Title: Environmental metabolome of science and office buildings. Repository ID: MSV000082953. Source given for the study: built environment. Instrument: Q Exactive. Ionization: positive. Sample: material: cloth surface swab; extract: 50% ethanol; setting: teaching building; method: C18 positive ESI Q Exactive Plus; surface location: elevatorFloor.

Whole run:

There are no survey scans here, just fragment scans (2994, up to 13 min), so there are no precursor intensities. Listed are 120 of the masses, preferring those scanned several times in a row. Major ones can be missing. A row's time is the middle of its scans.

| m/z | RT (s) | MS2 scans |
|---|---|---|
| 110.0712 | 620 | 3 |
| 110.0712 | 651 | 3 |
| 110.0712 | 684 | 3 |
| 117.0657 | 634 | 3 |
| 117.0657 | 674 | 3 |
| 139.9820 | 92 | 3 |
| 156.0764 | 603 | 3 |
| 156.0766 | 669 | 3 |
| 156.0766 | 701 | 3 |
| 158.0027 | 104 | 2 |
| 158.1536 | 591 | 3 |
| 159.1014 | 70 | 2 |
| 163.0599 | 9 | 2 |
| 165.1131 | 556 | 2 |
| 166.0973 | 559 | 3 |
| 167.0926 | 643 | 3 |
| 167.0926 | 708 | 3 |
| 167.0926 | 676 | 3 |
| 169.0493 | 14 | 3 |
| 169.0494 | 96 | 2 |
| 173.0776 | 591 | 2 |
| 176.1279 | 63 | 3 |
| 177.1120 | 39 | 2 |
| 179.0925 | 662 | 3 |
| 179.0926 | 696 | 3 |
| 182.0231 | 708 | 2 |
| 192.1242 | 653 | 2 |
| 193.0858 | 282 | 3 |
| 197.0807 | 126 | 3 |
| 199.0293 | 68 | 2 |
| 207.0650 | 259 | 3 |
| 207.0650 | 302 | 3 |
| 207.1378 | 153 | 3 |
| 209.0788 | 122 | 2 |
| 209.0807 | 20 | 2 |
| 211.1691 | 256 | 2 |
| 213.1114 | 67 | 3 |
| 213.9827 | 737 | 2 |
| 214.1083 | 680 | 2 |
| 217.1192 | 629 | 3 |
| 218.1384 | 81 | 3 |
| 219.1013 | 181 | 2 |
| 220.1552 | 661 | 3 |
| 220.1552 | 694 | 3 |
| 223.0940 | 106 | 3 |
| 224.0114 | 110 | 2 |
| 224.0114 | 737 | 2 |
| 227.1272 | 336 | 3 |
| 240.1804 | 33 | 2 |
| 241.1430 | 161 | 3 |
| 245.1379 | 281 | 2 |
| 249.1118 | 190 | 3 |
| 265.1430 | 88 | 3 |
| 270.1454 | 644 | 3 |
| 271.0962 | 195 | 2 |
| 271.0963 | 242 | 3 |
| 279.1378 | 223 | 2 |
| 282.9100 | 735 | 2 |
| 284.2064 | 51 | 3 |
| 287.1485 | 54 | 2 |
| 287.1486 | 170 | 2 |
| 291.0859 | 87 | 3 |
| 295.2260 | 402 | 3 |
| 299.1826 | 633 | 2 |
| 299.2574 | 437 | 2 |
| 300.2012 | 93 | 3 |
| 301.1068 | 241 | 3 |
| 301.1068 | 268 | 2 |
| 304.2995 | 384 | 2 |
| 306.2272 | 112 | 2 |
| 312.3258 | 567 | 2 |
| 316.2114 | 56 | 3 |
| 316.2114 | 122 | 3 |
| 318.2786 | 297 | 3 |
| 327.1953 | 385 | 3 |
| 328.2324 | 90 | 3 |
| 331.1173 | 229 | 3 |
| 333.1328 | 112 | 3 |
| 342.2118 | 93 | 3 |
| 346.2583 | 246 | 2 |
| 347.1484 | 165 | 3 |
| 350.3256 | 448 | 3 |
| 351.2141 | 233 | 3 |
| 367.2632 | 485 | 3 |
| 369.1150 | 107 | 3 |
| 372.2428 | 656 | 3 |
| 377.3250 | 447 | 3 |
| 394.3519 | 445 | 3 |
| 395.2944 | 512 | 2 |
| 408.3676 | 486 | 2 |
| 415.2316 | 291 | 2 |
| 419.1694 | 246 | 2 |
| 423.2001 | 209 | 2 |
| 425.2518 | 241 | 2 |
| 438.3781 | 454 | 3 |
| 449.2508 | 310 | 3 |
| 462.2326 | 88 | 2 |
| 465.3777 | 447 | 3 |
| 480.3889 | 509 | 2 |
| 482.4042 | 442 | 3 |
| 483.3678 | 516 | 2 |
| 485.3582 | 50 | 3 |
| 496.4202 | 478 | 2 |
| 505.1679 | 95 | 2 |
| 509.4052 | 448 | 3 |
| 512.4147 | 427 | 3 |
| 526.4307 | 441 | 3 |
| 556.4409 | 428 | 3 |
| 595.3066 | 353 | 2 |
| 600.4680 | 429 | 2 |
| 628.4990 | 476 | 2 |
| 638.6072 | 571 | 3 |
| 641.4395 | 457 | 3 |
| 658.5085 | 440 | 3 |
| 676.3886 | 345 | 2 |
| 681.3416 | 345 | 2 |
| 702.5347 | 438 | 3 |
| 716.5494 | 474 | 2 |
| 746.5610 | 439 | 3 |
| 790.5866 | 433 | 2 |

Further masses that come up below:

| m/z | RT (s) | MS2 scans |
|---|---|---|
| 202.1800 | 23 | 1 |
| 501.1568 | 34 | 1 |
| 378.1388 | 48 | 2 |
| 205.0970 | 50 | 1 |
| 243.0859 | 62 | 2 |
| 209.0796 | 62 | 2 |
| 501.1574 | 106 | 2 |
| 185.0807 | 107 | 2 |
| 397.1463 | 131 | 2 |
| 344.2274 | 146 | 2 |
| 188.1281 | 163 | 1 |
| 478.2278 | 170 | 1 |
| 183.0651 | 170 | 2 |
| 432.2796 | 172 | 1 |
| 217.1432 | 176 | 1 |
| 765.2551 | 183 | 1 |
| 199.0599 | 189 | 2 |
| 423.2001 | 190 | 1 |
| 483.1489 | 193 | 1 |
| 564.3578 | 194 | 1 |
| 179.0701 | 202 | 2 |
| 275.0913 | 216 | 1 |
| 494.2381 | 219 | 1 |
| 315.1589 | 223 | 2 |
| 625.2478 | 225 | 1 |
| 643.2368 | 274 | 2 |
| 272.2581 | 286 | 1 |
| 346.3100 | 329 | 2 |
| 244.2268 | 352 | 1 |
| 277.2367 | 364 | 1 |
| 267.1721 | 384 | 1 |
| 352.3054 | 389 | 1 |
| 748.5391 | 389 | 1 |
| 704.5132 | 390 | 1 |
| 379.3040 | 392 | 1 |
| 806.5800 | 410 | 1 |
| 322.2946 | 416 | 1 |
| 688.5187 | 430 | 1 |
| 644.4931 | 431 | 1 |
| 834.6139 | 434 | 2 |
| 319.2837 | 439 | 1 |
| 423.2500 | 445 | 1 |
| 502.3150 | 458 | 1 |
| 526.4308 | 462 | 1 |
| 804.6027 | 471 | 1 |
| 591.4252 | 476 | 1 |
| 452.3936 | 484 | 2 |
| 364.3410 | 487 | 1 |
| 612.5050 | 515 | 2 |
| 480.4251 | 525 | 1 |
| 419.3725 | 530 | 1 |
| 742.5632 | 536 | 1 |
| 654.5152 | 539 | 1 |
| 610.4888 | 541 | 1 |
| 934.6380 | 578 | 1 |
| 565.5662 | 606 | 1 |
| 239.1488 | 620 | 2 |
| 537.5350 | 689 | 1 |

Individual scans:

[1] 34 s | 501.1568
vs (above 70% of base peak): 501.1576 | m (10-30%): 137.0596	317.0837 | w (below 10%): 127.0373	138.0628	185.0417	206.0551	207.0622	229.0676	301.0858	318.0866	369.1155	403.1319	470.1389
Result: [M+Na]+ of C20H30O13; a weak lead is COc1cc(OC)c(OC2OC(COC3OCC(O)(CO)C3O)C(O)C(O)C2O)c(OC)c1 or something close to it. Estimated probability 0.50. Likely class: Organooxygen compounds.
Peak formulas, by exact mass:
137.0596 = C8H9O2+
206.0551 = C9H11NaO4+•
207.0622 = C9H12NaO4+
229.0676 = C8H14NaO6+
317.0837 = C11H18NaO9+ (C9H12O4 lost)
369.1155 = C15H22NaO9+ (C5H8O4 lost)
501.1576 = C20H30NaO13+ (precursor)

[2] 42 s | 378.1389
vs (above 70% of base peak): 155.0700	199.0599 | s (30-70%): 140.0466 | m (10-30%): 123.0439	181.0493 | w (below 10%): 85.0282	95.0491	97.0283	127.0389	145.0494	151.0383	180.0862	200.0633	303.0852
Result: [M+NH4]+ of C15H20O10: Glucosyringic acid, COc1cc(C(=O)O)cc(OC)c1OC1OC(CO)C(O)C(O)C1O, or an isomer much like it. Estimated probability 0.94. Likely class: Tannins.
Candidates for C15H20O10 [M+NH4]+, with the chance of each:
Glucosyringic acid, COc1cc(C(=O)O)cc(OC)c1OC1OC(CO)C(O)C(O)C1O (0.40)
Benzoic acid + 1O, 2MeO, O-Hex, COc1cc(C(=O)OC2OC(CO)C(O)C(O)C2O)cc(OC)c1O (0.12)
other (0.48)
Peak formulas, by exact mass:
85.0282 = C4H5O2+
95.0491 = C6H7O+
97.0283 = C5H5O2+
123.0439 = C7H7O2+
127.0389 = C6H7O3+
140.0466 = C7H8O3+•
145.0494 = C6H9O4+
151.0383 = C8H7O3+
155.0700 = C8H11O3+
180.0862 = C6H14NO5+ (C9H10O5 lost)
181.0493 = C9H9O4+ (C6H15NO6 lost)
199.0599 = C9H11O5+ (C6H13NO5 lost)

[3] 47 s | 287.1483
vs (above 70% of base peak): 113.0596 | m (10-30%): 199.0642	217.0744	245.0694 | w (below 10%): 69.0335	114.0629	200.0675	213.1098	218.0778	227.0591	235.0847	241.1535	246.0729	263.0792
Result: Likely C=C(C)C(=O)OCCOCCOCCOC(=O)C(=C)C (C14H22O6, [M+H]+). Estimated probability 0.74.
Candidates for C14H22O6 [M+H]+, with the chance of each:
C=C(C)C(=O)OCCOCCOCCOC(=O)C(=C)C (0.74)
other (0.26)
Peak formulas, by exact mass:
69.0335 = C4H5O+ from *C(=O)C(=C)C
113.0596 = C6H9O2+ from *CCOC(=O)C(=C)C

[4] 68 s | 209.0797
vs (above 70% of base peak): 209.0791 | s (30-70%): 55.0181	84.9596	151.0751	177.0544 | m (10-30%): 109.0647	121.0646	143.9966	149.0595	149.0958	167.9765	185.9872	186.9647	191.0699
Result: Tentatively Sinapaldehyde, COc1cc(C=CC=O)cc(OC)c1O (C11H12O4, [M+H]+). Estimated probability 0.55.
Candidates for C11H12O4 [M+H]+, with the chance of each:
Sinapaldehyde, COc1cc(C=CC=O)cc(OC)c1O (0.55)
other (0.45)
Peak formulas, by exact mass:
55.0181 = C3H3O+ (C8H10O3 lost)
109.0647 = C7H9O+ (C4H4O3 lost)
121.0646 = C8H9O+ (C3H4O3 lost)
149.0595 = C9H9O2+ (C2H4O2 lost)
151.0751 = C9H11O2+ (C2H2O2 lost)
177.0544 = C10H9O3+ (CH4O lost)
191.0699 = C11H11O3+ (H2O lost)
209.0791 = C11H13O4+ (precursor)

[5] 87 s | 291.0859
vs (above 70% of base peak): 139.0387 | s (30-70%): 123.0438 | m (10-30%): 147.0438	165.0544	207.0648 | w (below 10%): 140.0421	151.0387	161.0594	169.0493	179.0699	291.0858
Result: Putatively epicatechin (C15H14O6, [M+H]+): O1c2cc(O)cc(O)c2CC(O)C1c1ccc(O)c(O)c1 Could also be 3`,4,4`,5,7-Pentahydroxyflavan (Oc1cc(O)c2c(c1)OC(c1ccc(O)c(O)c1)CC2O). Class: Phenylpropanoids and polyketides > Flavonoids.
Peak formulas, by exact mass:
123.0438 = C7H7O2+ (C8H8O4 lost)
139.0387 = C7H7O3+ (C8H8O3 lost)
147.0438 = C9H7O2+ (C6H8O4 lost)
151.0387 = C8H7O3+ (C7H8O3 lost)
161.0594 = C10H9O2+ (C5H6O4 lost)
165.0544 = C9H9O3+ (C6H6O3 lost)
169.0493 = C8H9O4+ (C7H6O2 lost)
179.0699 = C10H11O3+ (C5H4O3 lost)
207.0648 = C11H11O4+ (C4H4O2 lost)
291.0858 = C15H15O6+ (precursor)

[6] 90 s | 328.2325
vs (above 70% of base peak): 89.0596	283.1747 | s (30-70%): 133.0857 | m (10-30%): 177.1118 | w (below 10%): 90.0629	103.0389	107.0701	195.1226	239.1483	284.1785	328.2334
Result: Tentatively CCOCCOCCOCCOCCOCCOCCO (C14H30O7, [M+NH4]+). Estimated probability 0.63. Likely class: Organooxygen compounds.
Candidates for C14H30O7 [M+NH4]+, with the chance of each:
CCOCCOCCOCCOCCOCCOCCO (0.63)
other (0.37)
Peak formulas, by exact mass:
89.0596 = C4H9O2+
103.0389 = C4H7O3+
133.0857 = C6H13O3+
177.1118 = C8H17O4+
195.1226 = C8H19O5+ (C6H15NO2 lost)
239.1483 = C10H23O6+ (C4H11NO lost)
283.1747 = C12H27O7+ (C2H7N lost)
328.2334 = C14H34NO7+ (precursor)

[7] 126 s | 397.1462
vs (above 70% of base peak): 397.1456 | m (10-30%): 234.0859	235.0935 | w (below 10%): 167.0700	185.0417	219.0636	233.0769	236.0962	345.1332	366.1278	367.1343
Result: [M+Na]+ of C17H26O9; a weak lead is Dihydrosyringin, COc1cc(CCCO)cc(OC)c1OC1OC(CO)C(O)C(O)C1O or something close to it. Estimated probability 0.51.
Candidates for C17H26O9 [M+Na]+, with the chance of each:
Dihydrosyringin, COc1cc(CCCO)cc(OC)c1OC1OC(CO)C(O)C(O)C1O (0.41)
other (0.59)
Peak formulas, by exact mass:
167.0700 = C9H11O3+
185.0417 = C6H10NaO5+
234.0859 = C11H15NaO4+•
235.0935 = C11H16NaO4+ (C6H10O5 lost)
397.1456 = C17H26NaO9+ (precursor)

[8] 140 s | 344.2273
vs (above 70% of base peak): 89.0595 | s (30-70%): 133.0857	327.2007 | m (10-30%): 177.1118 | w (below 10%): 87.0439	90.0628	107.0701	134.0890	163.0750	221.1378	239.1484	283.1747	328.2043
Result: C14H30O8, seen as [M+NH4]+; assigned to heptaethylene glycol, OCCOCCOCCOCCOCCOCCOCCO. Estimated probability 0.96. Likely class: Organooxygen compounds.
Candidates for C14H30O8 [M+NH4]+, with the chance of each:
heptaethylene glycol, OCCOCCOCCOCCOCCOCCOCCO (0.96)
other (0.04)
Peak formulas, by exact mass:
89.0595 = C4H9O2+ from *CCOCCO
133.0857 = C6H13O3+ from *CCOCCOCCO
177.1118 = C8H17O4+ from *CCOCCOCCOCCO
327.2007 = C14H31O8+ (NH3 lost)

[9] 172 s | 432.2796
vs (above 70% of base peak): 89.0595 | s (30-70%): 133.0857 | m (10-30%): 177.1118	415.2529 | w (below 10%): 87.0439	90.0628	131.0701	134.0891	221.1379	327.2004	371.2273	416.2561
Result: Likely Nonaethylene glycol, OCCOCCOCCOCCOCCOCCOCCOCCOCCO (C18H38O10, [M+NH4]+). Estimated probability 0.88. Likely class: Organooxygen compounds.
Candidates for C18H38O10 [M+NH4]+, with the chance of each:
Nonaethylene glycol, OCCOCCOCCOCCOCCOCCOCCOCCOCCO (0.88)
other (0.12)
Peak formulas, by exact mass:
87.0439 = C4H7O2+
89.0595 = C4H9O2+ from *CCOCCO
133.0857 = C6H13O3+ from *CCOCCOCCO
177.1118 = C8H17O4+ from *CCOCCOCCOCCO
415.2529 = C18H39O10+ (NH3 lost)

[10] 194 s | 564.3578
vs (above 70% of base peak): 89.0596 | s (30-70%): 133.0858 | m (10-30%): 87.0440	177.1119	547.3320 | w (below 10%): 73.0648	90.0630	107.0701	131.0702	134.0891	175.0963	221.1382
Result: dodecaethylene glycol, C24H50O13, [M+NH4]+, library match (level 2). SMILES OCCOCCOCCOCCOCCOCCOCCOCCOCCOCCOCCOCCO. (Organooxygen compounds).
Peak formulas, by exact mass:
73.0648 = C4H9O+
87.0440 = C4H7O2+
89.0596 = C4H9O2+ from *CCOCCO
131.0702 = C6H11O3+
133.0858 = C6H13O3+ from *CCOCCOCCO
175.0963 = C8H15O4+
177.1119 = C8H17O4+ from *CCOCCOCCOCCO
221.1382 = C10H21O5+ from *CCOCCOCCOCCOCCO
547.3320 = C24H51O13+ (NH3 lost)

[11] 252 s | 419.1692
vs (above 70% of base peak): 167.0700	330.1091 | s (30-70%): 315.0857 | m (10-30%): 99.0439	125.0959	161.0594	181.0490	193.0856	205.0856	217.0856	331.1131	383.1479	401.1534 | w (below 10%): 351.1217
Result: Tentatively syringaresinol, COc1cc(C2OCC3C(c4cc(OC)c(O)c(OC)c4)OCC23)cc(OC)c1O (C22H26O8, [M+H]+). Estimated probability 0.59.
Candidates for C22H26O8 [M+H]+, with the chance of each:
syringaresinol, COc1cc(C2OCC3C(c4cc(OC)c(O)c(OC)c4)OCC23)cc(OC)c1O (0.59)
COc1cc(O)cc(OC)c1C1OCC2C(c3c(OC)cc(O)cc3OC)OCC12 (0.03)
other (0.38)
Peak formulas, by exact mass:
99.0439 = C5H7O2+
125.0959 = C8H13O+
161.0594 = C10H9O2+
167.0700 = C9H11O3+
181.0490 = C9H9O4+
193.0856 = C11H13O3+
205.0856 = C12H13O3+
217.0856 = C13H13O3+
315.0857 = C17H15O6+ (C5H12O2 lost)
330.1091 = C18H18O6+•
351.1217 = C21H19O5+
383.1479 = C22H23O6+ (2 H2O lost)

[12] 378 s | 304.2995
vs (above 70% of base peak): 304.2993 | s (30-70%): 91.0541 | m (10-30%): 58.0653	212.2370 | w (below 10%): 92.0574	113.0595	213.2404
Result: [M]+ of C21H38N: Benzododecinium, CCCCCCCCCCCC[N+](C)(C)Cc1ccccc1, or an isomer much like it. Estimated probability 0.96. Likely class: Benzene and substituted derivatives.
Candidates for C21H38N [M]+, with the chance of each:
Benzododecinium, CCCCCCCCCCCC[N+](C)(C)Cc1ccccc1 (0.49)
other (0.51)
Peak formulas, by exact mass:
58.0653 = C3H8N+
91.0541 = C7H7+
212.2370 = C14H30N+ (C7H8 lost)
304.2993 = C21H38N+ (precursor)

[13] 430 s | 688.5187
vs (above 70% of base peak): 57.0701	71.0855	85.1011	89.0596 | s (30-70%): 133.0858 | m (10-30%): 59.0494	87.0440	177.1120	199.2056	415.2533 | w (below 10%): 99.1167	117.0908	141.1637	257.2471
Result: [M+NH4]+ of C34H70O12; a weak lead is CCCCCCCCCCCCOCCOCCOCCOCCOCCOCCOCCOCCOCCOCCOCCO or something close to it. Estimated probability 0.54. Likely class: Organooxygen compounds.
Peak formulas, by exact mass:
57.0701 = C4H9+
59.0494 = C3H7O+
71.0855 = C5H11+
85.1011 = C6H13+
87.0440 = C4H7O2+
89.0596 = C4H9O2+
99.1167 = C7H15+
117.0908 = C6H13O2+
133.0858 = C6H13O3+
141.1637 = C10H21+
177.1120 = C8H17O4+
199.2056 = C13H27O+
257.2471 = C16H33O2+
415.2533 = C18H39O10+

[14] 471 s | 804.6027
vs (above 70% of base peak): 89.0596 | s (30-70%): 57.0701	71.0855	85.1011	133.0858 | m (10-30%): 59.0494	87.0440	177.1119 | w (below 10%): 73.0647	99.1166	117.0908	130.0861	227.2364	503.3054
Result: [M+NH4]+ of C40H82O14; a weak lead is CCCCCCCCCCCCCCOCCOCCOCCOCCOCCOCCOCCOCCOCCOCCOCCOCCOCCO or something close to it. Estimated probability 0.51. Likely class: Organooxygen compounds.
Peak formulas, by exact mass:
57.0701 = C4H9+
59.0494 = C3H7O+
71.0855 = C5H11+
73.0647 = C4H9O+
85.1011 = C6H13+
87.0440 = C4H7O2+
89.0596 = C4H9O2+
99.1166 = C7H15+
117.0908 = C6H13O2+
133.0858 = C6H13O3+
177.1119 = C8H17O4+
227.2364 = C15H31O+
503.3054 = C22H47O12+

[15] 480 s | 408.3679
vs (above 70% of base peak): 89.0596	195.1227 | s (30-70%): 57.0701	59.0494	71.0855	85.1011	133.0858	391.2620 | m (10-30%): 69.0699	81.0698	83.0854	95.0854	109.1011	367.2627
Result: [M+NH4]+ of C22H46O5; a weak lead is 2-[2-[2-(2-tetradecoxyethoxy)ethoxy]ethoxy]ethanol, CCCCCCCCCCCCCCOCCOCCOCCOCCO or something close to it. Estimated probability 0.62. Likely class: Organooxygen compounds.
Peak formulas, by exact mass:
57.0701 = C4H9+
59.0494 = C3H7O+
69.0699 = C5H9+
71.0855 = C5H11+
81.0698 = C6H9+
83.0854 = C6H11+
85.1011 = C6H13+
95.0854 = C7H11+
109.1011 = C8H13+
195.1227 = C8H19O5+

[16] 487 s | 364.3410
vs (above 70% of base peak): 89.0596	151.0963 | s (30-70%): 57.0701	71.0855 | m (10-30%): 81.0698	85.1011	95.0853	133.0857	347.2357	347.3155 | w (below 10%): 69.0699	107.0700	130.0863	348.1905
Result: [M+NH4]+ of C20H42O4; a weak lead is 2-[2-(2-tetradecoxyethoxy)ethoxy]ethanol, CCCCCCCCCCCCCCOCCOCCOCCO or something close to it. Estimated probability 0.61. Likely class: Organooxygen compounds.
Peak formulas, by exact mass:
57.0701 = C4H9+
69.0699 = C5H9+
71.0855 = C5H11+
81.0698 = C6H9+
85.1011 = C6H13+
95.0853 = C7H11+
107.0700 = C4H11O3+
151.0963 = C6H15O4+
347.3155 = C20H43O4+ (NH3 lost)

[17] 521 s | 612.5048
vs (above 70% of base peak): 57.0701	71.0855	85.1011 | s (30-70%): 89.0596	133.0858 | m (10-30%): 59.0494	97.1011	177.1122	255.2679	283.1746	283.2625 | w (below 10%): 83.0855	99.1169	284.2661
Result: [M+NH4]+ of C32H66O9; a weak lead is CCCCCCCCCCCCOCC(C)OCC(C)OCC(C)OCC(C)OCCOCCOCCOCCO or something close to it. Estimated probability 0.56. Likely class: Organooxygen compounds.
Peak formulas, by exact mass:
57.0701 = C4H9+
59.0494 = C3H7O+
71.0855 = C5H11+
83.0855 = C6H11+
85.1011 = C6H13+
97.1011 = C7H13+
99.1169 = C7H15+
255.2679 = C17H35O+
283.1746 = C12H27O7+
283.2625 = C18H35O2+

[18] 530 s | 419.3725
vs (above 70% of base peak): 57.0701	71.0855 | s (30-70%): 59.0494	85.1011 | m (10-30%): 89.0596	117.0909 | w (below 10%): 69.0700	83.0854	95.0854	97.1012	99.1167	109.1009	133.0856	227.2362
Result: [M+H]+ of C24H50O5; a weak lead is CCCCCCCCCCCCOCC(C)OCC(C)OCC(C)OCC(C)O or something close to it. Estimated probability 0.53. Likely class: Organooxygen compounds.
Peak formulas, by exact mass:
57.0701 = C4H9+
59.0494 = C3H7O+
69.0700 = C5H9+
71.0855 = C5H11+
83.0854 = C6H11+
85.1011 = C6H13+
95.0854 = C7H11+
97.1012 = C7H13+
99.1167 = C7H15+
109.1009 = C8H13+
117.0909 = C6H13O2+
227.2362 = C15H31O+ (C9H20O4 lost)

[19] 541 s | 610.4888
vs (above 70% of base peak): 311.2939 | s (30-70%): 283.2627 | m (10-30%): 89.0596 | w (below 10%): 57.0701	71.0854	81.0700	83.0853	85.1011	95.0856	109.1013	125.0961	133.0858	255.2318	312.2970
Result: [M+NH4]+ of C32H64O9; a weak lead is CCCCCCCCCCCCCCCCCC(=O)OCCOCCOCCOCCOCCOCCOCCO or something close to it. Estimated probability 0.68.
Peak formulas, by exact mass:
57.0701 = C4H9+
71.0854 = C5H11+
81.0700 = C6H9+
83.0853 = C6H11+
85.1011 = C6H13+
95.0856 = C7H11+
255.2318 = C16H31O2+
283.2627 = C18H35O2+
311.2939 = C20H39O2+

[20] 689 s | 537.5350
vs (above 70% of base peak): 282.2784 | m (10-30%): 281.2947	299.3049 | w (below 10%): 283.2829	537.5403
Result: [M+H]+ of C34H68N2O2; a weak lead is N-[2-(hexadecanoylamino)ethyl]hexadecanamide, CCCCCCCCCCCCCCCC(=O)NCCNC(=O)CCCCCCCCCCCCCCC or something close to it. Estimated probability 0.68. Likely class: Fatty Acyls.
Peak formulas, by exact mass:
281.2947 = C18H37N2+
282.2784 = C18H36NO+
299.3049 = C18H39N2O+
537.5403 = C34H69N2O2+ (precursor)

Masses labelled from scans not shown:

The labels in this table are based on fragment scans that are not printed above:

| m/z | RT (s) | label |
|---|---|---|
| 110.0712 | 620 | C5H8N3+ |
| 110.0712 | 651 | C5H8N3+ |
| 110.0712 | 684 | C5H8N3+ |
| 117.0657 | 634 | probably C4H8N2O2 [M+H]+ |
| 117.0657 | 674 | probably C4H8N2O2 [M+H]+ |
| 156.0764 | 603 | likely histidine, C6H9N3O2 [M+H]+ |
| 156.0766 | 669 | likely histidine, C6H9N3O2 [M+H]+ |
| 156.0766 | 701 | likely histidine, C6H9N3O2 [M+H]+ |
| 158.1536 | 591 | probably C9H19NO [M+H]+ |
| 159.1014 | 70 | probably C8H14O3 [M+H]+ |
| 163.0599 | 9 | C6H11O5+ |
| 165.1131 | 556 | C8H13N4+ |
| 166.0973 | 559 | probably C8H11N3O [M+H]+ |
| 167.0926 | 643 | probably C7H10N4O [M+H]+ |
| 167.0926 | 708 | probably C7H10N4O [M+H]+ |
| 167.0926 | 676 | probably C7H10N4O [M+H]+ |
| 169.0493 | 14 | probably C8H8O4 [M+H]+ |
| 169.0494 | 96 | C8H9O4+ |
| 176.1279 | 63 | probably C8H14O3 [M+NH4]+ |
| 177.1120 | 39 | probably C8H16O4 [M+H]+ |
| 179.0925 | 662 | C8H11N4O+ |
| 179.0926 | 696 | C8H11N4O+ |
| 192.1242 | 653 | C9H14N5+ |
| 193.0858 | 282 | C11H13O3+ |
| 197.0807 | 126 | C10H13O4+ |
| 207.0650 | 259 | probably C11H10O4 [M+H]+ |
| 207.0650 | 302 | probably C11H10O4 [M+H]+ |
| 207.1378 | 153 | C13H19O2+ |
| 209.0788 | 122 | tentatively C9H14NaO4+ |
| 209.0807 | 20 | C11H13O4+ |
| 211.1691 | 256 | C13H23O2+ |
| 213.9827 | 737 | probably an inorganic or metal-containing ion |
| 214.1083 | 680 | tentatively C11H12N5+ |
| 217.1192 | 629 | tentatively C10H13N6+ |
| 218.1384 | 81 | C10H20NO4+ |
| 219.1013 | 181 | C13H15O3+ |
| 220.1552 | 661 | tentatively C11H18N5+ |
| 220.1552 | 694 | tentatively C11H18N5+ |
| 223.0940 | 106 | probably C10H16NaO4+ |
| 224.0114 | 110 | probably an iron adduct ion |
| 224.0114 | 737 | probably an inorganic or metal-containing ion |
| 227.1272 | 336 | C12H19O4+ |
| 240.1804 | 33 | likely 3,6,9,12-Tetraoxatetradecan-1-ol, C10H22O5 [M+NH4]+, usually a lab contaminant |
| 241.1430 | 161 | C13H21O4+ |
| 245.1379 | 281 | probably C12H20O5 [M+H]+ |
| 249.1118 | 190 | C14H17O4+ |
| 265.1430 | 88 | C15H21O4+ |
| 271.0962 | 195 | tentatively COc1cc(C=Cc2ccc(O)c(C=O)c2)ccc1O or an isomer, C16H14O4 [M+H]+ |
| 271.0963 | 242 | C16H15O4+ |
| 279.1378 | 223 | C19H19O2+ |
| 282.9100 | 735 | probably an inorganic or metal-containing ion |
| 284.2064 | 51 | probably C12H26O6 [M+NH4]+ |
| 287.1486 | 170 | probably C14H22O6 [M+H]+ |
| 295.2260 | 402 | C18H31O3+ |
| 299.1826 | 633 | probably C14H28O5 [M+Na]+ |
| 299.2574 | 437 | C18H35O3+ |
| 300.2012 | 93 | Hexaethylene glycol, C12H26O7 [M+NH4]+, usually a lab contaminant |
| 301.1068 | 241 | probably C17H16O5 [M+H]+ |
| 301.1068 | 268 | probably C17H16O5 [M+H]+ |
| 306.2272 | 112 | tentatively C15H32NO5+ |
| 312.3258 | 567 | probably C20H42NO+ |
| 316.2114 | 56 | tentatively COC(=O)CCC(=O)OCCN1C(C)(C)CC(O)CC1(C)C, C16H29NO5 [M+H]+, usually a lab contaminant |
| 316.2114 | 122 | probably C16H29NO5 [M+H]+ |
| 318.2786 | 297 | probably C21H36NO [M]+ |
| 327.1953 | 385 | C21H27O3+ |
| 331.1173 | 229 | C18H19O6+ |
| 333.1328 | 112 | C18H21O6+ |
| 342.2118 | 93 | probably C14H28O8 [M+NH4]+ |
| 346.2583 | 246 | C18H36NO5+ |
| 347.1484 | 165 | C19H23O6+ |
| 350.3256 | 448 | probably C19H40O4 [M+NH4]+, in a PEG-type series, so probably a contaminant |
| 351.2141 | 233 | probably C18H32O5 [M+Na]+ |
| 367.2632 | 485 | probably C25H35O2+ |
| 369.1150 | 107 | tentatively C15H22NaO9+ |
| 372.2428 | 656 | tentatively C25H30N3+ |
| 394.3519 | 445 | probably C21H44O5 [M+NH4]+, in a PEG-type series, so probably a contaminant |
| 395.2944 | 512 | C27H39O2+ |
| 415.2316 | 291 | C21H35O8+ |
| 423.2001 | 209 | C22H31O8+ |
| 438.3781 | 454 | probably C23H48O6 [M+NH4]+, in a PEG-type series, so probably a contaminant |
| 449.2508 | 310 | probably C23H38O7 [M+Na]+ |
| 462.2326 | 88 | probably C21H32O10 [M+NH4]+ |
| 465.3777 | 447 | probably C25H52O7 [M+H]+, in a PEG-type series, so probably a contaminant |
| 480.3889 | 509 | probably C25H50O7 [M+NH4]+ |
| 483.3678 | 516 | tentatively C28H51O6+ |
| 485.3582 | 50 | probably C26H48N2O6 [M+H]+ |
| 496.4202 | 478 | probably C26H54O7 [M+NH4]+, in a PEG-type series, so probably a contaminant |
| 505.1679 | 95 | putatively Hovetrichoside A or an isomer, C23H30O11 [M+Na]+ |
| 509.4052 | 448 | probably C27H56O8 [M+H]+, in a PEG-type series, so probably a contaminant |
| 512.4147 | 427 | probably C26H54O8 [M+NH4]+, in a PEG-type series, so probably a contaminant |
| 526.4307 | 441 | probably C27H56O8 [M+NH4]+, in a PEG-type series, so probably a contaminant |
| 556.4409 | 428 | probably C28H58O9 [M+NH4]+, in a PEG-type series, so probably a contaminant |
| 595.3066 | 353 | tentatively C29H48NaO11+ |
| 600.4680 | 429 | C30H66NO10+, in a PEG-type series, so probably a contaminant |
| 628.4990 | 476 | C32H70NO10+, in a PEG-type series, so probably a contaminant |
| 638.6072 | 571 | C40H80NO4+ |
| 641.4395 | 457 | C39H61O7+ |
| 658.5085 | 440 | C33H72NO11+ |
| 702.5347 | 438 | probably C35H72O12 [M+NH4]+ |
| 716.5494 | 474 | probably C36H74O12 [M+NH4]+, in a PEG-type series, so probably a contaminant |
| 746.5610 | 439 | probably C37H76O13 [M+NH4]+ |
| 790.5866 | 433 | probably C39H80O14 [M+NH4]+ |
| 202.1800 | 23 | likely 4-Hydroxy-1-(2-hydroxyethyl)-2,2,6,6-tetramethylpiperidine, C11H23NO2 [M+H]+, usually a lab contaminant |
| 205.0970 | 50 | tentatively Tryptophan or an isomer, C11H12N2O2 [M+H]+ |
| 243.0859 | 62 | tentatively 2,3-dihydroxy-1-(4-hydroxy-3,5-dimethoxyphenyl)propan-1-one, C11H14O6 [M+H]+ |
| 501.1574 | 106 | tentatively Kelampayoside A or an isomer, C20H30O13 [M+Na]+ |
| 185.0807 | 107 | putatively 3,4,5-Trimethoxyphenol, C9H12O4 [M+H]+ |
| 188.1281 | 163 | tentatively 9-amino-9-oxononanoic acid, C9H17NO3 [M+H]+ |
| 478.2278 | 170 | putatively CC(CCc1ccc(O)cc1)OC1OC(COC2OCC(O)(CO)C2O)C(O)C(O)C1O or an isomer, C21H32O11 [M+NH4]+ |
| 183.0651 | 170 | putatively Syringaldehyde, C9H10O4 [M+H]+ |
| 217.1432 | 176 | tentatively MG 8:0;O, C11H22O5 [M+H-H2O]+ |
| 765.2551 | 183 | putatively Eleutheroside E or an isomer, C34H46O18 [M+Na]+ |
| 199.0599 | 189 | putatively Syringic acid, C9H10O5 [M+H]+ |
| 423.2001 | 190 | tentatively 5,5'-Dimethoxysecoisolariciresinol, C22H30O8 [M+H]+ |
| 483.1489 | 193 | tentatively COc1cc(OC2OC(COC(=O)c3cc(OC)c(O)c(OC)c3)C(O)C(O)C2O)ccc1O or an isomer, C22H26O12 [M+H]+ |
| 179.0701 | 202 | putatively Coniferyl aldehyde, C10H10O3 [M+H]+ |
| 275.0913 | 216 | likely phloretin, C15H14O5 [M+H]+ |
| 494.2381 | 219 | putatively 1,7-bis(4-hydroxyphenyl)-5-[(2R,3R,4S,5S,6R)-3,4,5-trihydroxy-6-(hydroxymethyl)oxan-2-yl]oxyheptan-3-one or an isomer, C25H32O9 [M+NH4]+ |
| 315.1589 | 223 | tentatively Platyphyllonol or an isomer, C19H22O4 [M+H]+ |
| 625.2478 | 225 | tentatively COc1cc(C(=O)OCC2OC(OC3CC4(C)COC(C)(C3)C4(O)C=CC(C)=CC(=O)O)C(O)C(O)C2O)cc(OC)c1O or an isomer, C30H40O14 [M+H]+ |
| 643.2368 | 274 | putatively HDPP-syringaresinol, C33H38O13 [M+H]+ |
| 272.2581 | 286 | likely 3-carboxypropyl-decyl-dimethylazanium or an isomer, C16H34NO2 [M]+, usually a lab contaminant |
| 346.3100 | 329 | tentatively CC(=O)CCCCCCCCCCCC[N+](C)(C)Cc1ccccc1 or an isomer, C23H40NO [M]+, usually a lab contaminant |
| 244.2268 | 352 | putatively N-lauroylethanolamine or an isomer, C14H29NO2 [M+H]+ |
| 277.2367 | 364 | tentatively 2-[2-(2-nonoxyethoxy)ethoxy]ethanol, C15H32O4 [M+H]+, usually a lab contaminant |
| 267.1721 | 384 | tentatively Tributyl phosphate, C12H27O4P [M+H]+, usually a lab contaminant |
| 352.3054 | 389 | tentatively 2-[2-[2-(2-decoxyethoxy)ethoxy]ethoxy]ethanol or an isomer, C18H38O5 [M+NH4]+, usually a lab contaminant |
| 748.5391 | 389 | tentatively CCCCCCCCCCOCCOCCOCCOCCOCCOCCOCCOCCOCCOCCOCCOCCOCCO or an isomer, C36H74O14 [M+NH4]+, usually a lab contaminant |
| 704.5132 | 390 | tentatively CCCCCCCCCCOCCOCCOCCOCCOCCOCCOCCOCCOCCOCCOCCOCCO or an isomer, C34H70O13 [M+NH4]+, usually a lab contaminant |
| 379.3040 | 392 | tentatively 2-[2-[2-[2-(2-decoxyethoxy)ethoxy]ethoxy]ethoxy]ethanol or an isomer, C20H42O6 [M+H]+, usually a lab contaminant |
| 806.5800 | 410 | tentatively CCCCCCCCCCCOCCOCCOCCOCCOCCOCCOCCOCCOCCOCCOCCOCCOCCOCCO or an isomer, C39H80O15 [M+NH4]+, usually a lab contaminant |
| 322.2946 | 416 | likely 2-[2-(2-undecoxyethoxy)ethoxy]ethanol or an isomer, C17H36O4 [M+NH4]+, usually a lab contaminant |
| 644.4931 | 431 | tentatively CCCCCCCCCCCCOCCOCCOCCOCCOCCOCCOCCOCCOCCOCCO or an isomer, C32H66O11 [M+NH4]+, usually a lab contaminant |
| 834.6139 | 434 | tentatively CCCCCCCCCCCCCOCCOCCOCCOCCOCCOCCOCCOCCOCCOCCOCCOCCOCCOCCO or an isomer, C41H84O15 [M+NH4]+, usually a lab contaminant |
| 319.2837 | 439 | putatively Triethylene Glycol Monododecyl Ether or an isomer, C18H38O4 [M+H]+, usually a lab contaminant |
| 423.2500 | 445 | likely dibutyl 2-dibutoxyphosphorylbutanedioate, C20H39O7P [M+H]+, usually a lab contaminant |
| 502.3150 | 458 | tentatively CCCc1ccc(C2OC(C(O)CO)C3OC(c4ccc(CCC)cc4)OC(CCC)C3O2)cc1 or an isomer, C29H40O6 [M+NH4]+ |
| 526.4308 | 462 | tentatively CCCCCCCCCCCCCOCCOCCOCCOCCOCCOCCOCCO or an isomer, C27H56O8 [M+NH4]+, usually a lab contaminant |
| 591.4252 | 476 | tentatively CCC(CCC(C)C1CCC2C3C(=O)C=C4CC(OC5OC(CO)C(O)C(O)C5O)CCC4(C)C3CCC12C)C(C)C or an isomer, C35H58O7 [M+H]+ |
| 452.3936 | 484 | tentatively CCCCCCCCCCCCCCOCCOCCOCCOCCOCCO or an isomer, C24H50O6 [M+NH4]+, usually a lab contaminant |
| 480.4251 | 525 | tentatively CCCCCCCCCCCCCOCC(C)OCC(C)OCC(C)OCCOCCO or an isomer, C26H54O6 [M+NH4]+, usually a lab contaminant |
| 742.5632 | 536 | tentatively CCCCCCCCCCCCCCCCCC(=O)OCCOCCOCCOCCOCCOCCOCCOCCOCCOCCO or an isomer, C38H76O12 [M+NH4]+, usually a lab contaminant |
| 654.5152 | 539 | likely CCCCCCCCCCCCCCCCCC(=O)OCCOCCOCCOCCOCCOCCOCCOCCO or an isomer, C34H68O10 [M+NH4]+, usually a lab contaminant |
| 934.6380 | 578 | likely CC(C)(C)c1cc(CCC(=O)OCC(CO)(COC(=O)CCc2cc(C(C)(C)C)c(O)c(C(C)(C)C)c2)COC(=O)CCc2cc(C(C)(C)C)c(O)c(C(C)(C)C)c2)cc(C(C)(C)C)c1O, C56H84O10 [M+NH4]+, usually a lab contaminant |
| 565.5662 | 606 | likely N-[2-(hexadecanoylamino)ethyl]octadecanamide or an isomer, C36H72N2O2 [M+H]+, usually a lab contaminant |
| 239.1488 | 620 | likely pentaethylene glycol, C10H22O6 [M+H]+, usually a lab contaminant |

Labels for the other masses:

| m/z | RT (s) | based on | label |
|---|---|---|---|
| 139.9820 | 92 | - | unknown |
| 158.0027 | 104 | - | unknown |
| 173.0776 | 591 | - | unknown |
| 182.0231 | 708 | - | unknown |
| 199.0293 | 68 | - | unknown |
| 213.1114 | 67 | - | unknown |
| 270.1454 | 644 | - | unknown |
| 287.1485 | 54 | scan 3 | likely C=C(C)C(=O)OCCOCCOCCOC(=O)C(=C)C, C14H22O6 [M+H]+, usually a lab contaminant |
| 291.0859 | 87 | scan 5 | putatively epicatechin or an isomer, C15H14O6 [M+H]+ |
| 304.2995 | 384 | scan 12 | Benzododecinium or an isomer, C21H38N [M]+, usually a lab contaminant |
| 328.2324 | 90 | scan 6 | tentatively CCOCCOCCOCCOCCOCCOCCO, C14H30O7 [M+NH4]+, usually a lab contaminant |
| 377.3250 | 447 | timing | probably [M+H]+ of the molecule that gives 394.3519 (C21H44O5), in a PEG-type series, so probably a contaminant |
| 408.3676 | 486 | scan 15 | tentatively 2-[2-[2-(2-tetradecoxyethoxy)ethoxy]ethoxy]ethanol or an isomer, C22H46O5 [M+NH4]+, usually a lab contaminant |
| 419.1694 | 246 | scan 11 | tentatively syringaresinol, C22H26O8 [M+H]+ |
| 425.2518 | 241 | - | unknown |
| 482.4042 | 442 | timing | probably [M+NH4]+ of the molecule that gives 465.3777 (C25H52O7), in a PEG-type series, so probably a contaminant |
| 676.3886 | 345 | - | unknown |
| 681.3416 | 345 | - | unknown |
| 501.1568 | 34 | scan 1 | tentatively COc1cc(OC)c(OC2OC(COC3OCC(O)(CO)C3O)C(O)C(O)C2O)c(OC)c1 or an isomer, C20H30O13 [M+Na]+ |
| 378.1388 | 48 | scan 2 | Glucosyringic acid or an isomer, C15H20O10 [M+NH4]+ |
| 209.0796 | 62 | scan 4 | tentatively Sinapaldehyde, C11H12O4 [M+H]+ |
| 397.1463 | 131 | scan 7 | tentatively Dihydrosyringin or an isomer, C17H26O9 [M+Na]+ |
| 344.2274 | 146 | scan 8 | heptaethylene glycol, C14H30O8 [M+NH4]+, usually a lab contaminant |
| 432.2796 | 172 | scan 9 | likely Nonaethylene glycol, C18H38O10 [M+NH4]+, usually a lab contaminant |
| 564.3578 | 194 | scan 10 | putatively dodecaethylene glycol, C24H50O13 [M+NH4]+, usually a lab contaminant |
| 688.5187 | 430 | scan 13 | tentatively CCCCCCCCCCCCOCCOCCOCCOCCOCCOCCOCCOCCOCCOCCOCCO or an isomer, C34H70O12 [M+NH4]+, usually a lab contaminant |
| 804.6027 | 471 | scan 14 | tentatively CCCCCCCCCCCCCCOCCOCCOCCOCCOCCOCCOCCOCCOCCOCCOCCOCCOCCO or an isomer, C40H82O14 [M+NH4]+, usually a lab contaminant |
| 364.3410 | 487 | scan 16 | tentatively 2-[2-(2-tetradecoxyethoxy)ethoxy]ethanol or an isomer, C20H42O4 [M+NH4]+, usually a lab contaminant |
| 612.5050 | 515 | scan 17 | tentatively CCCCCCCCCCCCOCC(C)OCC(C)OCC(C)OCC(C)OCCOCCOCCOCCO or an isomer, C32H66O9 [M+NH4]+, usually a lab contaminant |
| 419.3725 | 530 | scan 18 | tentatively CCCCCCCCCCCCOCC(C)OCC(C)OCC(C)OCC(C)O or an isomer, C24H50O5 [M+H]+, usually a lab contaminant |
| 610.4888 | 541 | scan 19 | tentatively CCCCCCCCCCCCCCCCCC(=O)OCCOCCOCCOCCOCCOCCOCCO or an isomer, C32H64O9 [M+NH4]+, usually a lab contaminant |
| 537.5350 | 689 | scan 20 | tentatively N-[2-(hexadecanoylamino)ethyl]hexadecanamide or an isomer, C34H68N2O2 [M+H]+, usually a lab contaminant |

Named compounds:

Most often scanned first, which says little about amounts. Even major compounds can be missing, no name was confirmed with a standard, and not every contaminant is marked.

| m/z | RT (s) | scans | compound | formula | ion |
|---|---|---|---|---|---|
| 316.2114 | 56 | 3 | tentatively COC(=O)CCC(=O)OCCN1C(C)(C)CC(O)CC1(C)C, usually a lab contaminant | C16H29NO5 | [M+H]+ |
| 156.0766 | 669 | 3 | likely histidine | C6H9N3O2 | [M+H]+ |
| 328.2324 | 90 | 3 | tentatively CCOCCOCCOCCOCCOCCOCCO, usually a lab contaminant | C14H30O7 | [M+NH4]+ |
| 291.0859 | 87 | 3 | putatively epicatechin or an isomer | C15H14O6 | [M+H]+ |
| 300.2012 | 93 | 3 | Hexaethylene glycol, usually a lab contaminant | C12H26O7 | [M+NH4]+ |
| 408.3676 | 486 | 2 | tentatively 2-[2-[2-(2-tetradecoxyethoxy)ethoxy]ethoxy]ethanol or an isomer, usually a lab contaminant | C22H46O5 | [M+NH4]+ |
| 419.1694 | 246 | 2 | tentatively syringaresinol | C22H26O8 | [M+H]+ |
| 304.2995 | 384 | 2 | Benzododecinium or an isomer, usually a lab contaminant | C21H38N | [M]+ |
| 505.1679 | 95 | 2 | putatively Hovetrichoside A or an isomer | C23H30O11 | [M+Na]+ |
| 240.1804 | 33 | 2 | likely 3,6,9,12-Tetraoxatetradecan-1-ol, usually a lab contaminant | C10H22O5 | [M+NH4]+ |
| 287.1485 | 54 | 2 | likely C=C(C)C(=O)OCCOCCOCCOC(=O)C(=C)C, usually a lab contaminant | C14H22O6 | [M+H]+ |
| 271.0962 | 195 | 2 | tentatively COc1cc(C=Cc2ccc(O)c(C=O)c2)ccc1O or an isomer | C16H14O4 | [M+H]+ |
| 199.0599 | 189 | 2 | putatively Syringic acid | C9H10O5 | [M+H]+ |
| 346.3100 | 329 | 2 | tentatively CC(=O)CCCCCCCCCCCC[N+](C)(C)Cc1ccccc1 or an isomer, usually a lab contaminant | C23H40NO | [M]+ |
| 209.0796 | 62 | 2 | tentatively Sinapaldehyde | C11H12O4 | [M+H]+ |
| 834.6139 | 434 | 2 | tentatively CCCCCCCCCCCCCOCCOCCOCCOCCOCCOCCOCCOCCOCCOCCOCCOCCOCCOCCO or an isomer, usually a lab contaminant | C41H84O15 | [M+NH4]+ |
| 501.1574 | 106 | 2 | tentatively Kelampayoside A or an isomer | C20H30O13 | [M+Na]+ |
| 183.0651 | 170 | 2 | putatively Syringaldehyde | C9H10O4 | [M+H]+ |
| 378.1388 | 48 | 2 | Glucosyringic acid or an isomer | C15H20O10 | [M+NH4]+ |
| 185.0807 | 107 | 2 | putatively 3,4,5-Trimethoxyphenol | C9H12O4 | [M+H]+ |
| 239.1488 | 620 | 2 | likely pentaethylene glycol, usually a lab contaminant | C10H22O6 | [M+H]+ |
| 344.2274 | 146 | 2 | heptaethylene glycol, usually a lab contaminant | C14H30O8 | [M+NH4]+ |
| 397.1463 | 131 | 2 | tentatively Dihydrosyringin or an isomer | C17H26O9 | [M+Na]+ |
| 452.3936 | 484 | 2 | tentatively CCCCCCCCCCCCCCOCCOCCOCCOCCOCCO or an isomer, usually a lab contaminant | C24H50O6 | [M+NH4]+ |
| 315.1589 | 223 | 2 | tentatively Platyphyllonol or an isomer | C19H22O4 | [M+H]+ |
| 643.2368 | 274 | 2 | putatively HDPP-syringaresinol | C33H38O13 | [M+H]+ |
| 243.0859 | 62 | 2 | tentatively 2,3-dihydroxy-1-(4-hydroxy-3,5-dimethoxyphenyl)propan-1-one | C11H14O6 | [M+H]+ |
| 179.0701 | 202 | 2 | putatively Coniferyl aldehyde | C10H10O3 | [M+H]+ |
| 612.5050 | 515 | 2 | tentatively CCCCCCCCCCCCOCC(C)OCC(C)OCC(C)OCC(C)OCCOCCOCCOCCO or an isomer, usually a lab contaminant | C32H66O9 | [M+NH4]+ |
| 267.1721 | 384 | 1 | tentatively Tributyl phosphate, usually a lab contaminant | C12H27O4P | [M+H]+ |
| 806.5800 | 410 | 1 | tentatively CCCCCCCCCCCOCCOCCOCCOCCOCCOCCOCCOCCOCCOCCOCCOCCOCCOCCO or an isomer, usually a lab contaminant | C39H80O15 | [M+NH4]+ |
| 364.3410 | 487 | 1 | tentatively 2-[2-(2-tetradecoxyethoxy)ethoxy]ethanol or an isomer, usually a lab contaminant | C20H42O4 | [M+NH4]+ |
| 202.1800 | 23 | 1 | likely 4-Hydroxy-1-(2-hydroxyethyl)-2,2,6,6-tetramethylpiperidine, usually a lab contaminant | C11H23NO2 | [M+H]+ |
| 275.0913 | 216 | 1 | likely phloretin | C15H14O5 | [M+H]+ |
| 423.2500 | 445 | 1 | likely dibutyl 2-dibutoxyphosphorylbutanedioate, usually a lab contaminant | C20H39O7P | [M+H]+ |
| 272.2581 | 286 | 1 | likely 3-carboxypropyl-decyl-dimethylazanium or an isomer, usually a lab contaminant | C16H34NO2 | [M]+ |
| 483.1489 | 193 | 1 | tentatively COc1cc(OC2OC(COC(=O)c3cc(OC)c(O)c(OC)c3)C(O)C(O)C2O)ccc1O or an isomer | C22H26O12 | [M+H]+ |
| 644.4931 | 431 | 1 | tentatively CCCCCCCCCCCCOCCOCCOCCOCCOCCOCCOCCOCCOCCOCCO or an isomer, usually a lab contaminant | C32H66O11 | [M+NH4]+ |
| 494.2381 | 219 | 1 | putatively 1,7-bis(4-hydroxyphenyl)-5-[(2R,3R,4S,5S,6R)-3,4,5-trihydroxy-6-(hydroxymethyl)oxan-2-yl]oxyheptan-3-one or an isomer | C25H32O9 | [M+NH4]+ |
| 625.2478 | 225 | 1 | tentatively COc1cc(C(=O)OCC2OC(OC3CC4(C)COC(C)(C3)C4(O)C=CC(C)=CC(=O)O)C(O)C(O)C2O)cc(OC)c1O or an isomer | C30H40O14 | [M+H]+ |
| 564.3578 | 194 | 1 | putatively dodecaethylene glycol, usually a lab contaminant | C24H50O13 | [M+NH4]+ |
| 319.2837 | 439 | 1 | putatively Triethylene Glycol Monododecyl Ether or an isomer, usually a lab contaminant | C18H38O4 | [M+H]+ |
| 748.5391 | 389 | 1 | tentatively CCCCCCCCCCOCCOCCOCCOCCOCCOCCOCCOCCOCCOCCOCCOCCOCCO or an isomer, usually a lab contaminant | C36H74O14 | [M+NH4]+ |
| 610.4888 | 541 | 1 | tentatively CCCCCCCCCCCCCCCCCC(=O)OCCOCCOCCOCCOCCOCCOCCO or an isomer, usually a lab contaminant | C32H64O9 | [M+NH4]+ |
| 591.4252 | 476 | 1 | tentatively CCC(CCC(C)C1CCC2C3C(=O)C=C4CC(OC5OC(CO)C(O)C(O)C5O)CCC4(C)C3CCC12C)C(C)C or an isomer | C35H58O7 | [M+H]+ |
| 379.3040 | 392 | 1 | tentatively 2-[2-[2-[2-(2-decoxyethoxy)ethoxy]ethoxy]ethoxy]ethanol or an isomer, usually a lab contaminant | C20H42O6 | [M+H]+ |
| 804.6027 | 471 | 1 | tentatively CCCCCCCCCCCCCCOCCOCCOCCOCCOCCOCCOCCOCCOCCOCCOCCOCCOCCO or an isomer, usually a lab contaminant | C40H82O14 | [M+NH4]+ |
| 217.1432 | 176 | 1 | tentatively MG 8:0;O | C11H22O5 | [M+H-H2O]+ |
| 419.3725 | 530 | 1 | tentatively CCCCCCCCCCCCOCC(C)OCC(C)OCC(C)OCC(C)O or an isomer, usually a lab contaminant | C24H50O5 | [M+H]+ |
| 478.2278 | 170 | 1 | putatively CC(CCc1ccc(O)cc1)OC1OC(COC2OCC(O)(CO)C2O)C(O)C(O)C1O or an isomer | C21H32O11 | [M+NH4]+ |
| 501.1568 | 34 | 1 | tentatively COc1cc(OC)c(OC2OC(COC3OCC(O)(CO)C3O)C(O)C(O)C2O)c(OC)c1 or an isomer | C20H30O13 | [M+Na]+ |
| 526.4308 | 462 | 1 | tentatively CCCCCCCCCCCCCOCCOCCOCCOCCOCCOCCOCCO or an isomer, usually a lab contaminant | C27H56O8 | [M+NH4]+ |
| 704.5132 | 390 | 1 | tentatively CCCCCCCCCCOCCOCCOCCOCCOCCOCCOCCOCCOCCOCCOCCOCCO or an isomer, usually a lab contaminant | C34H70O13 | [M+NH4]+ |
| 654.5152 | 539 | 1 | likely CCCCCCCCCCCCCCCCCC(=O)OCCOCCOCCOCCOCCOCCOCCOCCO or an isomer, usually a lab contaminant | C34H68O10 | [M+NH4]+ |
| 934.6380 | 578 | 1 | likely CC(C)(C)c1cc(CCC(=O)OCC(CO)(COC(=O)CCc2cc(C(C)(C)C)c(O)c(C(C)(C)C)c2)COC(=O)CCc2cc(C(C)(C)C)c(O)c(C(C)(C)C)c2)cc(C(C)(C)C)c1O, usually a lab contaminant | C56H84O10 | [M+NH4]+ |
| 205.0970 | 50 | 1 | tentatively Tryptophan or an isomer | C11H12N2O2 | [M+H]+ |
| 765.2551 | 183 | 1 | putatively Eleutheroside E or an isomer | C34H46O18 | [M+Na]+ |
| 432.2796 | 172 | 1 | likely Nonaethylene glycol, usually a lab contaminant | C18H38O10 | [M+NH4]+ |
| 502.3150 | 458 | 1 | tentatively CCCc1ccc(C2OC(C(O)CO)C3OC(c4ccc(CCC)cc4)OC(CCC)C3O2)cc1 or an isomer | C29H40O6 | [M+NH4]+ |
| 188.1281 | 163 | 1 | tentatively 9-amino-9-oxononanoic acid | C9H17NO3 | [M+H]+ |
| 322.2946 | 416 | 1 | likely 2-[2-(2-undecoxyethoxy)ethoxy]ethanol or an isomer, usually a lab contaminant | C17H36O4 | [M+NH4]+ |
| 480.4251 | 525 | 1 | tentatively CCCCCCCCCCCCCOCC(C)OCC(C)OCC(C)OCCOCCO or an isomer, usually a lab contaminant | C26H54O6 | [M+NH4]+ |
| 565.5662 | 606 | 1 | likely N-[2-(hexadecanoylamino)ethyl]octadecanamide or an isomer, usually a lab contaminant | C36H72N2O2 | [M+H]+ |
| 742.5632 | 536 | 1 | tentatively CCCCCCCCCCCCCCCCCC(=O)OCCOCCOCCOCCOCCOCCOCCOCCOCCOCCO or an isomer, usually a lab contaminant | C38H76O12 | [M+NH4]+ |
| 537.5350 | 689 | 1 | tentatively N-[2-(hexadecanoylamino)ethyl]hexadecanamide or an isomer, usually a lab contaminant | C34H68N2O2 | [M+H]+ |
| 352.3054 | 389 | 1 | tentatively 2-[2-[2-(2-decoxyethoxy)ethoxy]ethoxy]ethanol or an isomer, usually a lab contaminant | C18H38O5 | [M+NH4]+ |
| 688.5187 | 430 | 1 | tentatively CCCCCCCCCCCCOCCOCCOCCOCCOCCOCCOCCOCCOCCOCCOCCO or an isomer, usually a lab contaminant | C34H70O12 | [M+NH4]+ |
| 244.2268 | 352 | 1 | putatively N-lauroylethanolamine or an isomer | C14H29NO2 | [M+H]+ |
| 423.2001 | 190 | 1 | tentatively 5,5'-Dimethoxysecoisolariciresinol | C22H30O8 | [M+H]+ |
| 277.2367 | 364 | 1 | tentatively 2-[2-(2-nonoxyethoxy)ethoxy]ethanol, usually a lab contaminant | C15H32O4 | [M+H]+ |